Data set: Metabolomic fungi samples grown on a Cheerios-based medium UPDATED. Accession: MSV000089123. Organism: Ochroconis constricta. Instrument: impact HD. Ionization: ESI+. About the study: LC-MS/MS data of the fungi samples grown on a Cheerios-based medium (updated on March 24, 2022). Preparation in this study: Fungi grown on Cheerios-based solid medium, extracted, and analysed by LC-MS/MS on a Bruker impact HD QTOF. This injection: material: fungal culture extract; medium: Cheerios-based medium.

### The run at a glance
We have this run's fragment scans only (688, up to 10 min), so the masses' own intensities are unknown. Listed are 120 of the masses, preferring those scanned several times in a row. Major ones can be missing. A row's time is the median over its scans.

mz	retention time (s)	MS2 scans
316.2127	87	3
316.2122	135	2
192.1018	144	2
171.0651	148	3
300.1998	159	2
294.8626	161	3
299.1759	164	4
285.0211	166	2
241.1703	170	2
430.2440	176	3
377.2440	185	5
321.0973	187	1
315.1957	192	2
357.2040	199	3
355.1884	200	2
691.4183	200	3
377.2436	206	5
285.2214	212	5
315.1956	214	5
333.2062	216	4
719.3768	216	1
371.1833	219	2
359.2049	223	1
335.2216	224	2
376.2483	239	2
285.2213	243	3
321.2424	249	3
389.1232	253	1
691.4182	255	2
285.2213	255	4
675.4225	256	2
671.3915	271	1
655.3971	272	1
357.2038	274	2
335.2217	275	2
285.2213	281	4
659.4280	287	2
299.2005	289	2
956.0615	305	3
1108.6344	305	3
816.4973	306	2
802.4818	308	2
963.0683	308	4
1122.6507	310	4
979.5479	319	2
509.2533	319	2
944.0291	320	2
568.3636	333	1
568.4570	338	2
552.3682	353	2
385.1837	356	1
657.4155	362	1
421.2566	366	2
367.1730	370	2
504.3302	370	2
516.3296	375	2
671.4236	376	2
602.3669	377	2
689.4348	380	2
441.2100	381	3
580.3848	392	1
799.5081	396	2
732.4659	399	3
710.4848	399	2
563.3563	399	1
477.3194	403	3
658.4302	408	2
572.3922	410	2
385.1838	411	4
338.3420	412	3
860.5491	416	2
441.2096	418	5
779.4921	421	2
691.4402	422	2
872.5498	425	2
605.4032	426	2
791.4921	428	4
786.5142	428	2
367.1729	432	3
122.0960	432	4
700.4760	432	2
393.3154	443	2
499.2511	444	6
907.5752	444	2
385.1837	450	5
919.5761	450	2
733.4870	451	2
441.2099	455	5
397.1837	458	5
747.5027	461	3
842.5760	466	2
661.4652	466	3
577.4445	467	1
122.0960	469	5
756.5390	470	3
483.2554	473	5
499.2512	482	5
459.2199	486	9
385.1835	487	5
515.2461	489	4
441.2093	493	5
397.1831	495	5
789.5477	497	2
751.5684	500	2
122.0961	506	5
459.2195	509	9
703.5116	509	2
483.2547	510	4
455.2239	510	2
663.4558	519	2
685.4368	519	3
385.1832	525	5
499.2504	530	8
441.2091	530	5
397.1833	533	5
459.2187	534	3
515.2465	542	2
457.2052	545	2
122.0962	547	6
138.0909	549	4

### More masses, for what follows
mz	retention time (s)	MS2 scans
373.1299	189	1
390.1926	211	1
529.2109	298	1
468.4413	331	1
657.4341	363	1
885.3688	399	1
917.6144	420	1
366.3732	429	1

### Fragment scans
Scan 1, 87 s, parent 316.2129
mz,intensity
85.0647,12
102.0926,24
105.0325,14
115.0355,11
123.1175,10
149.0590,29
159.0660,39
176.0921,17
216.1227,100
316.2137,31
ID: [M+H]+ of C16H29NO5; best candidate, uncertain: COC(=O)CCC(=O)OCCN1C(C)(C)CC(O)CC1(C)C. Estimated probability 0.67. Class: Fatty Acyls. A better scan would help confirm this.
Peaks: m/z 85.0647 C5H9O+ | m/z 105.0325 C7H5O+ | m/z 123.1175 C9H15+ | m/z 149.0590 C9H9O2+ | m/z 176.0921 C7H14NO4+ | m/z 216.1227 C10H18NO4+ | m/z 316.2137 C16H30NO5+ precursor
Possible structures for C16H29NO5 [M+H]+ (probability): COC(=O)CCC(=O)OCCN1C(C)(C)CC(O)CC1(C)C 0.67 | C=C(CC(=O)OC)OOCCN1C(C)(C)CC(O)CC1(C)C 0.03 | none of these 0.30

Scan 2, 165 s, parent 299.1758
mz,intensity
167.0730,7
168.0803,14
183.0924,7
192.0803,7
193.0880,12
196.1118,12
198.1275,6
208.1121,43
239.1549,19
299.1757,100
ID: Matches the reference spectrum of Roquefortine A. Formula C18H22N2O2, ion [M+H]+, structure CC(=O)OC1C(C)CN(C)C2Cc3c[nH]c4cccc(c34)C12. Compound class: Ergoline and derivatives.
Peaks: m/z 167.0730 C12H9N+• | m/z 168.0803 C12H10N+ | m/z 183.0924 C12H11N2+ | m/z 193.0880 C14H11N+• | m/z 196.1118 C14H14N+ | m/z 198.1275 C14H16N+ | m/z 208.1121 C15H14N+ (loss of C3H9NO2) | m/z 239.1549 C16H19N2+ (loss of C2H4O2) | m/z 299.1757 C18H23N2O2+ precursor

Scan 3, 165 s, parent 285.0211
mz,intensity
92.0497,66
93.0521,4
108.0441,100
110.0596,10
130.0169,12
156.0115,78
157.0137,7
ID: C10H9ClN4O2S, seen as [M+H]+. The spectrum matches Sulfachloropyridazine, Nc1ccc(S(=O)(=O)Nc2ccc(Cl)nn2)cc1 (MSI level 2). Class: Benzenoids / Benzene and substituted derivatives.
Peaks: m/z 92.0497 C6H6N+ | m/z 108.0441 C6H6NO+ | m/z 110.0596 C6H8NO+ | m/z 130.0169 C4H5ClN3+ | m/z 156.0115 C6H6NO2S+

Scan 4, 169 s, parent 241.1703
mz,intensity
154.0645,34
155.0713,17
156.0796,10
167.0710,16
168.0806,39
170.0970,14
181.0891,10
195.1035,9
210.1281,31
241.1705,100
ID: [M+H]+ of C16H20N2; best candidate, uncertain: Festuclavine, CC1CC2c3cccc4[nH]cc(c34)CC2N(C)C1. Estimated probability 0.55.
Peaks: m/z 154.0645 C11H8N+ (loss of C5H13N) | m/z 156.0796 C11H10N+ (loss of C5H11N) | m/z 168.0806 C12H10N+ (loss of C4H11N) | m/z 170.0970 C12H12N+ (loss of C4H9N) | m/z 181.0891 C13H11N+• | m/z 195.1035 C14H13N+• | m/z 210.1281 C15H16N+ (loss of CH5N) | m/z 241.1705 C16H21N2+ precursor
Possible structures for C16H20N2 [M+H]+ (probability): Festuclavine, CC1CC2c3cccc4[nH]cc(c34)CC2N(C)C1 0.55 | CNC1C(C)CC2Cc3c[nH]c4cccc(c34)C21 (in silico) 0.03 | none of these 0.42

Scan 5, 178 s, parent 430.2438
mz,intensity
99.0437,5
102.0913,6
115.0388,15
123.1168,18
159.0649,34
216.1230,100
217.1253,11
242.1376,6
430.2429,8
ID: [M+H]+ of C21H35NO8, probably COC(=O)CCC(=O)OCCN1C(C)(C)CC(OC(=O)CCC(=O)OC)CC1(C)C. Estimated probability 0.78. Class: Carboxylic acids and derivatives.
Peaks: m/z 99.0437 C5H7O2+ | m/z 102.0913 C5H12NO+ | m/z 115.0388 C5H7O3+ | m/z 123.1168 C9H15+ | m/z 159.0649 C7H11O4+ | m/z 216.1230 C10H18NO4+ | m/z 242.1376 C12H20NO4+ | m/z 430.2429 C21H36NO8+ precursor
Possible structures for C21H35NO8 [M+H]+ (probability): COC(=O)CCC(=O)OCCN1C(C)(C)CC(OC(=O)CCC(=O)OC)CC1(C)C 0.78 | none of these 0.22

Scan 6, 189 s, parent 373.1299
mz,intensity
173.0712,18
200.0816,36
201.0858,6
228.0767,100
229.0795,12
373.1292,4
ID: [M+H]+ of C21H16N4O3; best candidate, uncertain: Alantrypinone, CC12NC(=O)C(CC13C(=O)Nc1ccccc13)n1c2nc2ccccc2c1=O. Estimated probability 0.59. Class: Pyridopyrimidines.
Peaks: m/z 173.0712 C10H9N2O+ | m/z 200.0816 C11H10N3O+ | m/z 228.0767 C12H10N3O2+ | m/z 373.1292 C21H17N4O3+ precursor
Possible structures for C21H16N4O3 [M+H]+ (probability): Alantrypinone, CC12NC(=O)C(CC13C(=O)Nc1ccccc13)n1c2nc2ccccc2c1=O 0.59 | none of these 0.41

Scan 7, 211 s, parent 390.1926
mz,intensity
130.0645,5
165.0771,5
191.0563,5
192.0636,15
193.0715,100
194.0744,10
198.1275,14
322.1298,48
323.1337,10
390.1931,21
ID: Level 2: Roquefortine C | C22H23N5O2 | [M+H]+ | C=CC(C)(C)C12CC3C(O)=NC(=Cc4cnc[nH]4)C(=O)N3C1Nc1ccccc12. Compound class: Organoheterocyclic compounds / Indoles and derivatives.
Peaks: m/z 130.0645 C9H8N+ | m/z 165.0771 C7H9N4O+ | m/z 191.0563 C8H7N4O2+ | m/z 192.0636 C8H8N4O2+• | m/z 193.0715 C8H9N4O2+ | m/z 198.1275 C14H16N+ | m/z 322.1298 C17H16N5O2+ (loss of C5H8) | m/z 390.1931 C22H24N5O2+ precursor

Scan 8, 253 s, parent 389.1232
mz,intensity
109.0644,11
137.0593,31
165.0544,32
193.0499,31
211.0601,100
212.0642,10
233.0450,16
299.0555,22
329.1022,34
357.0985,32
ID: [M+H]+ of 3-O-methylfunicone (C20H20O8); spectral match. CC=Cc1occ(C(=O)c2c(OC)cc(OC)cc2C(=O)OC)c(=O)c1OC. Class: Organooxygen compounds.
Peaks: m/z 109.0644 C7H9O+ | m/z 137.0593 C8H9O2+ | m/z 165.0544 C9H9O3+ | m/z 193.0499 C10H9O4+ | m/z 211.0601 C10H11O5+ | m/z 233.0450 C12H9O5+ | m/z 299.0555 C16H11O6+ (loss of C4H10O2) | m/z 329.1022 C18H17O6+ (loss of C2H4O2)

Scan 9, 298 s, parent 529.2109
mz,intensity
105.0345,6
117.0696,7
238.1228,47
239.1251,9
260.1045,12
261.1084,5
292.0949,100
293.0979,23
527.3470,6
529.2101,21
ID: C32H30N2O4, seen as [M+Na]+; assigned to Asperphenamate, O=C(NC(COC(=O)C(Cc1ccccc1)NC(=O)c1ccccc1)Cc1ccccc1)c1ccccc1. Estimated probability 0.94. Class: Carboxylic acids and derivatives.
Peaks: m/z 117.0696 C9H9+ | m/z 238.1228 C16H16NO+ | m/z 260.1045 C16H15NNaO+ | m/z 292.0949 C16H15NNaO3+ | m/z 529.2101 C32H30N2NaO4+ precursor
Possible structures for C32H30N2O4 [M+Na]+ (probability): Asperphenamate, O=C(NC(COC(=O)C(Cc1ccccc1)NC(=O)c1ccccc1)Cc1ccccc1)c1ccccc1 0.94 | none of these 0.06

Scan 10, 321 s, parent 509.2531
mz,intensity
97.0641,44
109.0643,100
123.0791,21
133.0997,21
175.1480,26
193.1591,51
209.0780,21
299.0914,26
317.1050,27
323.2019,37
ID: [M+H]+ of C30H36O7; best candidate, uncertain: Phenylpyropene B, CC(=O)OCC1(C)C(OC(C)=O)CCC2(C)C3Cc4c(cc(-c5ccccc5)oc4=O)OC3(C)CCC12. A better scan would help confirm this. Estimated probability 0.67.
Peaks: m/z 97.0641 C6H9O+ | m/z 109.0643 C7H9O+ | m/z 175.1480 C13H19+ | m/z 193.1591 C13H21O+ | m/z 299.0914 C17H15O5+
Possible structures for C30H36O7 [M+H]+ (probability): Phenylpyropene B, CC(=O)OCC1(C)C(OC(C)=O)CCC2(C)C3Cc4c(cc(-c5ccccc5)oc4=O)OC3(C)CCC12 0.67 | none of these 0.33

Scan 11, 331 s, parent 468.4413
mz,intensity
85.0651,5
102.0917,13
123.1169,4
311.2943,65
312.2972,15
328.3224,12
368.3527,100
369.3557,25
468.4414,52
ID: [M+H]+ of C29H57NO3; a weak lead is CCCCCCCCCCCCCCCCCC(=O)OCCN1C(C)(C)CC(O)CC1(C)C or something close to it. Estimated probability 0.63. Class: Fatty Acyls.
Peaks: m/z 85.0651 C5H9O+ | m/z 102.0917 C5H12NO+ | m/z 123.1169 C9H15+ | m/z 311.2943 C20H39O2+ | m/z 368.3527 C23H46NO2+ | m/z 468.4414 C29H58NO3+ precursor

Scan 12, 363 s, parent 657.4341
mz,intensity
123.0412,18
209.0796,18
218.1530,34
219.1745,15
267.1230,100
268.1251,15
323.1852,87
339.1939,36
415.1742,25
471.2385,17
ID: [M+H]+ of C39H60O8; a weak lead is CC(C)(C)c1cc(CCC(=O)OCC(CO)(CO)COC(=O)CCc2cc(C(C)(C)C)c(O)c(C(C)(C)C)c2)cc(C(C)(C)C)c1O or something close to it. Estimated probability 0.50.
Peaks: m/z 209.0796 C11H13O4+ | m/z 219.1745 C15H23O+ | m/z 267.1230 C14H19O5+ | m/z 323.1852 C18H27O5+ | m/z 339.1939 C22H27O3+ | m/z 415.1742 C23H27O7+ | m/z 471.2385 C27H35O7+
Possible structures for C39H60O8 [M+H]+ (probability): CC(C)(C)c1cc(CCC(=O)OCC(CO)(CO)COC(=O)CCc2cc(C(C)(C)C)c(O)c(C(C)(C)C)c2)cc(C(C)(C)C)c1O 0.39 | CC(C)(C)c1cc(CCC(=O)OCC(C)(COC(=O)CCc2cc(C(C)(C)C)c(O)c(C(C)(C)C)c2)C(O)O)cc(C(C)(C)C)c1O 0.06 | none of these 0.55

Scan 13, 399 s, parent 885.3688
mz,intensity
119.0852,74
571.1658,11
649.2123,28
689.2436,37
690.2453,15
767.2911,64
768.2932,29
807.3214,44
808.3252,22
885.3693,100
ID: [M+H]+ of C53H58O8P2; best candidate, uncertain: CC(C)(c1ccccc1)c1ccc(OP2(=O)OCC3(CO2)COP(=O)(Oc2ccc(C(C)(C)c4ccccc4)cc2C(C)(C)c2ccccc2)OC3)c(C(C)(C)c2ccccc2)c1. Estimated probability 0.55.
Peaks: m/z 119.0852 C9H11+ | m/z 807.3214 C47H53O8P2+ (loss of C6H6) | m/z 808.3252 C47H54O8P2+• | m/z 885.3693 C53H59O8P2+ precursor
Possible structures for C53H58O8P2 [M+H]+ (probability): CC(C)(c1ccccc1)c1ccc(OP2(=O)OCC3(CO2)COP(=O)(Oc2ccc(C(C)(C)c4ccccc4)cc2C(C)(C)c2ccccc2)OC3)c(C(C)(C)c2ccccc2)c1 0.55 | none of these 0.45

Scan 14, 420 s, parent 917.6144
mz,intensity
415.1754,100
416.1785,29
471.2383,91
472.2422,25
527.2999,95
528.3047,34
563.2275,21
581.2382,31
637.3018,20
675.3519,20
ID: [M+H]+ of C56H84O10; best candidate, uncertain: CC(C)(C)c1cc(CCC(=O)OCC(CO)(COC(=O)CCc2cc(C(C)(C)C)c(O)c(C(C)(C)C)c2)COC(=O)CCc2cc(C(C)(C)C)c(O)c(C(C)(C)C)c2)cc(C(C)(C)C)c1O. A better scan would help confirm this. Estimated probability 0.68.
Peaks: m/z 415.1754 C23H27O7+ | m/z 471.2383 C27H35O7+ | m/z 527.2999 C31H43O7+ | m/z 563.2275 C32H35O9+ | m/z 581.2382 C32H37O10+ | m/z 637.3018 C36H45O10+ | m/z 675.3519 C40H51O9+
Possible structures for C56H84O10 [M+H]+ (probability): CC(C)(C)c1cc(CCC(=O)OCC(CO)(COC(=O)CCc2cc(C(C)(C)C)c(O)c(C(C)(C)C)c2)COC(=O)CCc2cc(C(C)(C)C)c(O)c(C(C)(C)C)c2)cc(C(C)(C)C)c1O 0.68 | none of these 0.32

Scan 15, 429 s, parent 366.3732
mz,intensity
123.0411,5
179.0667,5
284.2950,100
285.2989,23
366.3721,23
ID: [M+H]+ of C24H47NO; a weak lead is N-cyclohexyloctadecanamide, CCCCCCCCCCCCCCCCCC(=O)NC1CCCCC1 or something close to it. A better scan would help confirm this. Estimated probability 0.68.
Peaks: m/z 284.2950 C18H38NO+ (loss of C6H10) | m/z 366.3721 C24H48NO+ precursor

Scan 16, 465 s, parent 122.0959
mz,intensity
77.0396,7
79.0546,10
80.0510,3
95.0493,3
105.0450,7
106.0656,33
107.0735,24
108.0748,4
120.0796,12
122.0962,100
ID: Likely formula C8H11N ([M+H]+, ion C8H12N+). Estimated probability 0.89.
Peaks: m/z 79.0546 C6H7+ (loss of C2H5N) | m/z 106.0656 C7H8N+ (loss of CH4) | m/z 107.0735 C7H9N+• | m/z 122.0962 C8H12N+ precursor
Possible structures for C8H11N [M+H]+ (probability): 2,4,6-Trimethylpyridine, Cc1cc(C)nc(C)c1 0.21 | 3,5-Xylidine, Cc1cc(C)cc(N)c1 0.04 | 2,3-Xylidine, Cc1cccc(N)c1C 0.03 | 2,4-Dimethylaniline, Cc1ccc(N)c(C)c1 0.03 | none of these 0.69

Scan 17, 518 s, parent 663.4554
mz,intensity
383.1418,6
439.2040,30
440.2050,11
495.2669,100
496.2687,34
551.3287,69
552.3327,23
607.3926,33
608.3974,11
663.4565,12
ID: [M+H]+ of Tris(2,4-di-tert-butylphenyl)phosphate (C42H63O4P); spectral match. CC(C)(C)c1cc(C(C)(C)C)ccc1OP(=O)(Oc1ccc(C(C)(C)C)cc1C(C)(C)C)Oc1ccc(C(C)(C)C)cc1C(C)(C)C. (Organic acids and derivatives / Organic phosphoric acids and derivatives).
Peaks: m/z 439.2040 C26H32O4P+ | m/z 495.2669 C30H40O4P+ | m/z 551.3287 C34H48O4P+ | m/z 607.3926 C38H56O4P+ (loss of C4H8) | m/z 663.4565 C42H64O4P+ precursor

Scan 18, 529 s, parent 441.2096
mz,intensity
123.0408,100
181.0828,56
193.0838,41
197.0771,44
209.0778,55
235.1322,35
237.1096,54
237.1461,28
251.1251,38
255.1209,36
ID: Likely formula C20H34O9 ([M+Na]+, ion C20H34NaO9+). A better scan would help confirm this. Estimated probability 0.81.
Peaks: m/z 181.0828 C8H14NaO3+ | m/z 193.0838 C9H14NaO3+ | m/z 197.0771 C8H14NaO4+ | m/z 209.0778 C9H14NaO4+ | m/z 235.1322 C14H19O3+ | m/z 237.1096 C11H18NaO4+ | m/z 237.1461 C12H22NaO3+ | m/z 251.1251 C12H20NaO4+ | m/z 255.1209 C11H20NaO5+

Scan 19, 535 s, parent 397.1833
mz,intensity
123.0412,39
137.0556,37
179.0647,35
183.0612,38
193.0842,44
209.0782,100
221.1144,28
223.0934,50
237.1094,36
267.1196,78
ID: Likely formula C18H30O8 ([M+Na]+, ion C18H30NaO8+). A better scan would help confirm this. Estimated probability 0.84.
Peaks: m/z 209.0782 C9H14NaO4+ | m/z 221.1144 C11H18NaO3+ | m/z 223.0934 C10H16NaO4+ | m/z 237.1094 C11H18NaO4+ | m/z 267.1196 C12H20NaO5+

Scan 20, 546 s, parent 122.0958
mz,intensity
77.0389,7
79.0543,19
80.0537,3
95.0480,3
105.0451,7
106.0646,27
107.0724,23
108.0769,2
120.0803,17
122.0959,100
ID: Likely formula C8H11N ([M+H]+, ion C8H12N+). Estimated probability 0.89.
Peaks: m/z 77.0389 C6H5+ (loss of C2H7N) | m/z 79.0543 C6H7+ (loss of C2H5N) | m/z 106.0646 C7H8N+ (loss of CH4) | m/z 107.0724 C7H9N+• | m/z 122.0959 C8H12N+ precursor
Possible structures for C8H11N [M+H]+ (probability): 2,4,6-Trimethylpyridine, Cc1cc(C)nc(C)c1 0.21 | 3,5-Xylidine, Cc1cc(C)cc(N)c1 0.04 | 2,3-Xylidine, Cc1cccc(N)c1C 0.03 | 2,4-Dimethylaniline, Cc1ccc(N)c(C)c1 0.03 | none of these 0.69

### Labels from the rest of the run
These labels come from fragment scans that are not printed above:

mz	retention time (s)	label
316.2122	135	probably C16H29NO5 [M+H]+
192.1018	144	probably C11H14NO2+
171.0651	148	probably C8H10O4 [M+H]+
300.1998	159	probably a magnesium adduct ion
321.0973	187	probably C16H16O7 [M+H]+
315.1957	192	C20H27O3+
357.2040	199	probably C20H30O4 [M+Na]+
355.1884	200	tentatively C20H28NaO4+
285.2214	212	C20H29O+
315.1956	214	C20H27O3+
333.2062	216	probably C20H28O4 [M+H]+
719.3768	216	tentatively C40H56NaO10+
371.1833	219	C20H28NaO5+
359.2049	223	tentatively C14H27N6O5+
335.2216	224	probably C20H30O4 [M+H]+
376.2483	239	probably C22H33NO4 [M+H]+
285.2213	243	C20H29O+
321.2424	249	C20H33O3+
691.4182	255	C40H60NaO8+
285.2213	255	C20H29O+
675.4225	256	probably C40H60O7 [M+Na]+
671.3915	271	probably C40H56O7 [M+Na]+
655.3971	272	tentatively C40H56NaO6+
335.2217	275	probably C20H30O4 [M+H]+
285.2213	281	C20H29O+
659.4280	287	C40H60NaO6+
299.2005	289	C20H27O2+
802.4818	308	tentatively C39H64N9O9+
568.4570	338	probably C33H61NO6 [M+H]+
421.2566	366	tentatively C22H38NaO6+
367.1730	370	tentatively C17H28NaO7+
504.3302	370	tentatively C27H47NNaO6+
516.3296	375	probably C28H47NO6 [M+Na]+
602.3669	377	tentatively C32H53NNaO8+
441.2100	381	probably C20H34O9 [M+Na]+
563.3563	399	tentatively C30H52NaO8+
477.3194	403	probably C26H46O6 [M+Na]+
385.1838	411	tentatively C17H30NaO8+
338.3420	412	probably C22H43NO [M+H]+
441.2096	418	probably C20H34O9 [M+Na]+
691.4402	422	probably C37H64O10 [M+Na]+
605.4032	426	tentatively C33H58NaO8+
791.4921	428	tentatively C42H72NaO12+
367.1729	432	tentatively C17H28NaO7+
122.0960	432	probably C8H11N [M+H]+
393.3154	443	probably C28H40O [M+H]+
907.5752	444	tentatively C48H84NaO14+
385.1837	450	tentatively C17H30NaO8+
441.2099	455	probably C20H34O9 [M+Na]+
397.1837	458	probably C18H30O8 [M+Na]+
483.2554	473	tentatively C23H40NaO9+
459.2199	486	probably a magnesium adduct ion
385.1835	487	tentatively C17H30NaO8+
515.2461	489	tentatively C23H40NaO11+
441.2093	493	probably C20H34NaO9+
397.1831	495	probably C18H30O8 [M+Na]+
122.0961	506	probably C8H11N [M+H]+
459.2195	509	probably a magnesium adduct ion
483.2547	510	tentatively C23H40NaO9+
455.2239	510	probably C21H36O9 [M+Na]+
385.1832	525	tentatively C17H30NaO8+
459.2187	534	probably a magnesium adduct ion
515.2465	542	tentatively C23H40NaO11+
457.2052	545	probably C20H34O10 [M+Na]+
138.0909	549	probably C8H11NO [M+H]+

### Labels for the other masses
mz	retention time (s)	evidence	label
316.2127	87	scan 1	tentatively COC(=O)CCC(=O)OCCN1C(C)(C)CC(O)CC1(C)C, C16H29NO5 [M+H]+, usually a lab contaminant
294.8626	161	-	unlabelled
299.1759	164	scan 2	putatively Roquefortine A, C18H22N2O2 [M+H]+
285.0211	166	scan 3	putatively Sulfachloropyridazine, C10H9ClN4O2S [M+H]+, often an added standard
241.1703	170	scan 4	tentatively Festuclavine, C16H20N2 [M+H]+
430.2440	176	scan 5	likely COC(=O)CCC(=O)OCCN1C(C)(C)CC(OC(=O)CCC(=O)OC)CC1(C)C, C21H35NO8 [M+H]+, usually a lab contaminant
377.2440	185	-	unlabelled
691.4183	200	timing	probably [2M+Na]+ of the molecule that gives 357.2040 (C20H30O4)
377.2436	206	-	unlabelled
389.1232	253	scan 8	putatively 3-O-methylfunicone, C20H20O8 [M+H]+
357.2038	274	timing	probably [M+Na]+ of the molecule that gives 335.2217 (C20H30O4)
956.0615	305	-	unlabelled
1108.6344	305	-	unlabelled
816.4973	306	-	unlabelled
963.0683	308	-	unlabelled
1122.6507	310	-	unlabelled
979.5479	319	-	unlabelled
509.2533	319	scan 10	tentatively Phenylpyropene B, C30H36O7 [M+H]+
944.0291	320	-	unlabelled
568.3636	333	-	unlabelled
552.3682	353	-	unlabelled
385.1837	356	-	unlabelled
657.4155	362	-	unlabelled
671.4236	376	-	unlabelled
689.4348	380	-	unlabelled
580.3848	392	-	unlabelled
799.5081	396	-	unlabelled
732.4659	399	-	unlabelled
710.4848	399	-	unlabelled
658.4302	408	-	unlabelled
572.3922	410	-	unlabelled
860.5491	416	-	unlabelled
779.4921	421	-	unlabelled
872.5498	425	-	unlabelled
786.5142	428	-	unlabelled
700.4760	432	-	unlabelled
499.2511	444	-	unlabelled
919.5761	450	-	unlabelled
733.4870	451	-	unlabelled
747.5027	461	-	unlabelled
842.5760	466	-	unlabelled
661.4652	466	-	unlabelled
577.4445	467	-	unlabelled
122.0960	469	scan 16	probably C8H11N [M+H]+
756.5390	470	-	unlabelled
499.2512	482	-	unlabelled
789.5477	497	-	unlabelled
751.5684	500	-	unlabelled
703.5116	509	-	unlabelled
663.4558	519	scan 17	putatively Tris(2,4-di-tert-butylphenyl)phosphate, C42H63O4P [M+H]+, usually a lab contaminant
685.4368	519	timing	probably [M+Na]+ of the molecule that gives 663.4558 (putatively Tris(2,4-di-tert-butylphenyl)phosphate), usually a lab contaminant
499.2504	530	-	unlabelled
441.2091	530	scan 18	probably C20H34O9 [M+Na]+
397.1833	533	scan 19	probably C18H30O8 [M+Na]+
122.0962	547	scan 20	probably C8H11N [M+H]+
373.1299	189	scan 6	tentatively Alantrypinone, C21H16N4O3 [M+H]+
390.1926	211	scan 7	putatively Roquefortine C, C22H23N5O2 [M+H]+
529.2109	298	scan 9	Asperphenamate, C32H30N2O4 [M+Na]+
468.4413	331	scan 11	tentatively CCCCCCCCCCCCCCCCCC(=O)OCCN1C(C)(C)CC(O)CC1(C)C or an isomer, C29H57NO3 [M+H]+, usually a lab contaminant
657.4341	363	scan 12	tentatively CC(C)(C)c1cc(CCC(=O)OCC(CO)(CO)COC(=O)CCc2cc(C(C)(C)C)c(O)c(C(C)(C)C)c2)cc(C(C)(C)C)c1O or an isomer, C39H60O8 [M+H]+, usually a lab contaminant
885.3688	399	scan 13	tentatively CC(C)(c1ccccc1)c1ccc(OP2(=O)OCC3(CO2)COP(=O)(Oc2ccc(C(C)(C)c4ccccc4)cc2C(C)(C)c2ccccc2)OC3)c(C(C)(C)c2ccccc2)c1, C53H58O8P2 [M+H]+, usually a lab contaminant
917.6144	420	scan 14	tentatively CC(C)(C)c1cc(CCC(=O)OCC(CO)(COC(=O)CCc2cc(C(C)(C)C)c(O)c(C(C)(C)C)c2)COC(=O)CCc2cc(C(C)(C)C)c(O)c(C(C)(C)C)c2)cc(C(C)(C)C)c1O, C56H84O10 [M+H]+, usually a lab contaminant
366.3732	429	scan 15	tentatively N-cyclohexyloctadecanamide or an isomer, C24H47NO [M+H]+, usually a lab contaminant

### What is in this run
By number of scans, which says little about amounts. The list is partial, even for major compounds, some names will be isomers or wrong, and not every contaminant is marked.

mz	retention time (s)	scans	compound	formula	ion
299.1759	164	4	putatively Roquefortine A	C18H22N2O2	[M+H]+
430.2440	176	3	likely COC(=O)CCC(=O)OCCN1C(C)(C)CC(OC(=O)CCC(=O)OC)CC1(C)C, usually a lab contaminant	C21H35NO8	[M+H]+
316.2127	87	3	tentatively COC(=O)CCC(=O)OCCN1C(C)(C)CC(O)CC1(C)C, usually a lab contaminant	C16H29NO5	[M+H]+
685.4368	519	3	putatively Tris(2,4-di-tert-butylphenyl)phosphate, usually a lab contaminant	C42H63O4P	probably [M+Na]+
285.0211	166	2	putatively Sulfachloropyridazine, often an added standard	C10H9ClN4O2S	[M+H]+
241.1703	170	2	tentatively Festuclavine	C16H20N2	[M+H]+
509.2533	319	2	tentatively Phenylpyropene B	C30H36O7	[M+H]+
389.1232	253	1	putatively 3-O-methylfunicone	C20H20O8	[M+H]+
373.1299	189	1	tentatively Alantrypinone	C21H16N4O3	[M+H]+
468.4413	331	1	tentatively CCCCCCCCCCCCCCCCCC(=O)OCCN1C(C)(C)CC(O)CC1(C)C or an isomer, usually a lab contaminant	C29H57NO3	[M+H]+
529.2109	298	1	Asperphenamate	C32H30N2O4	[M+Na]+
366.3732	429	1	tentatively N-cyclohexyloctadecanamide or an isomer, usually a lab contaminant	C24H47NO	[M+H]+
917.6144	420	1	tentatively CC(C)(C)c1cc(CCC(=O)OCC(CO)(COC(=O)CCc2cc(C(C)(C)C)c(O)c(C(C)(C)C)c2)COC(=O)CCc2cc(C(C)(C)C)c(O)c(C(C)(C)C)c2)cc(C(C)(C)C)c1O, usually a lab contaminant	C56H84O10	[M+H]+
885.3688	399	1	tentatively CC(C)(c1ccccc1)c1ccc(OP2(=O)OCC3(CO2)COP(=O)(Oc2ccc(C(C)(C)c4ccccc4)cc2C(C)(C)c2ccccc2)OC3)c(C(C)(C)c2ccccc2)c1, usually a lab contaminant	C53H58O8P2	[M+H]+
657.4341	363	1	tentatively CC(C)(C)c1cc(CCC(=O)OCC(CO)(CO)COC(=O)CCc2cc(C(C)(C)C)c(O)c(C(C)(C)C)c2)cc(C(C)(C)C)c1O or an isomer, usually a lab contaminant	C39H60O8	[M+H]+
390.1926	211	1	putatively Roquefortine C	C22H23N5O2	[M+H]+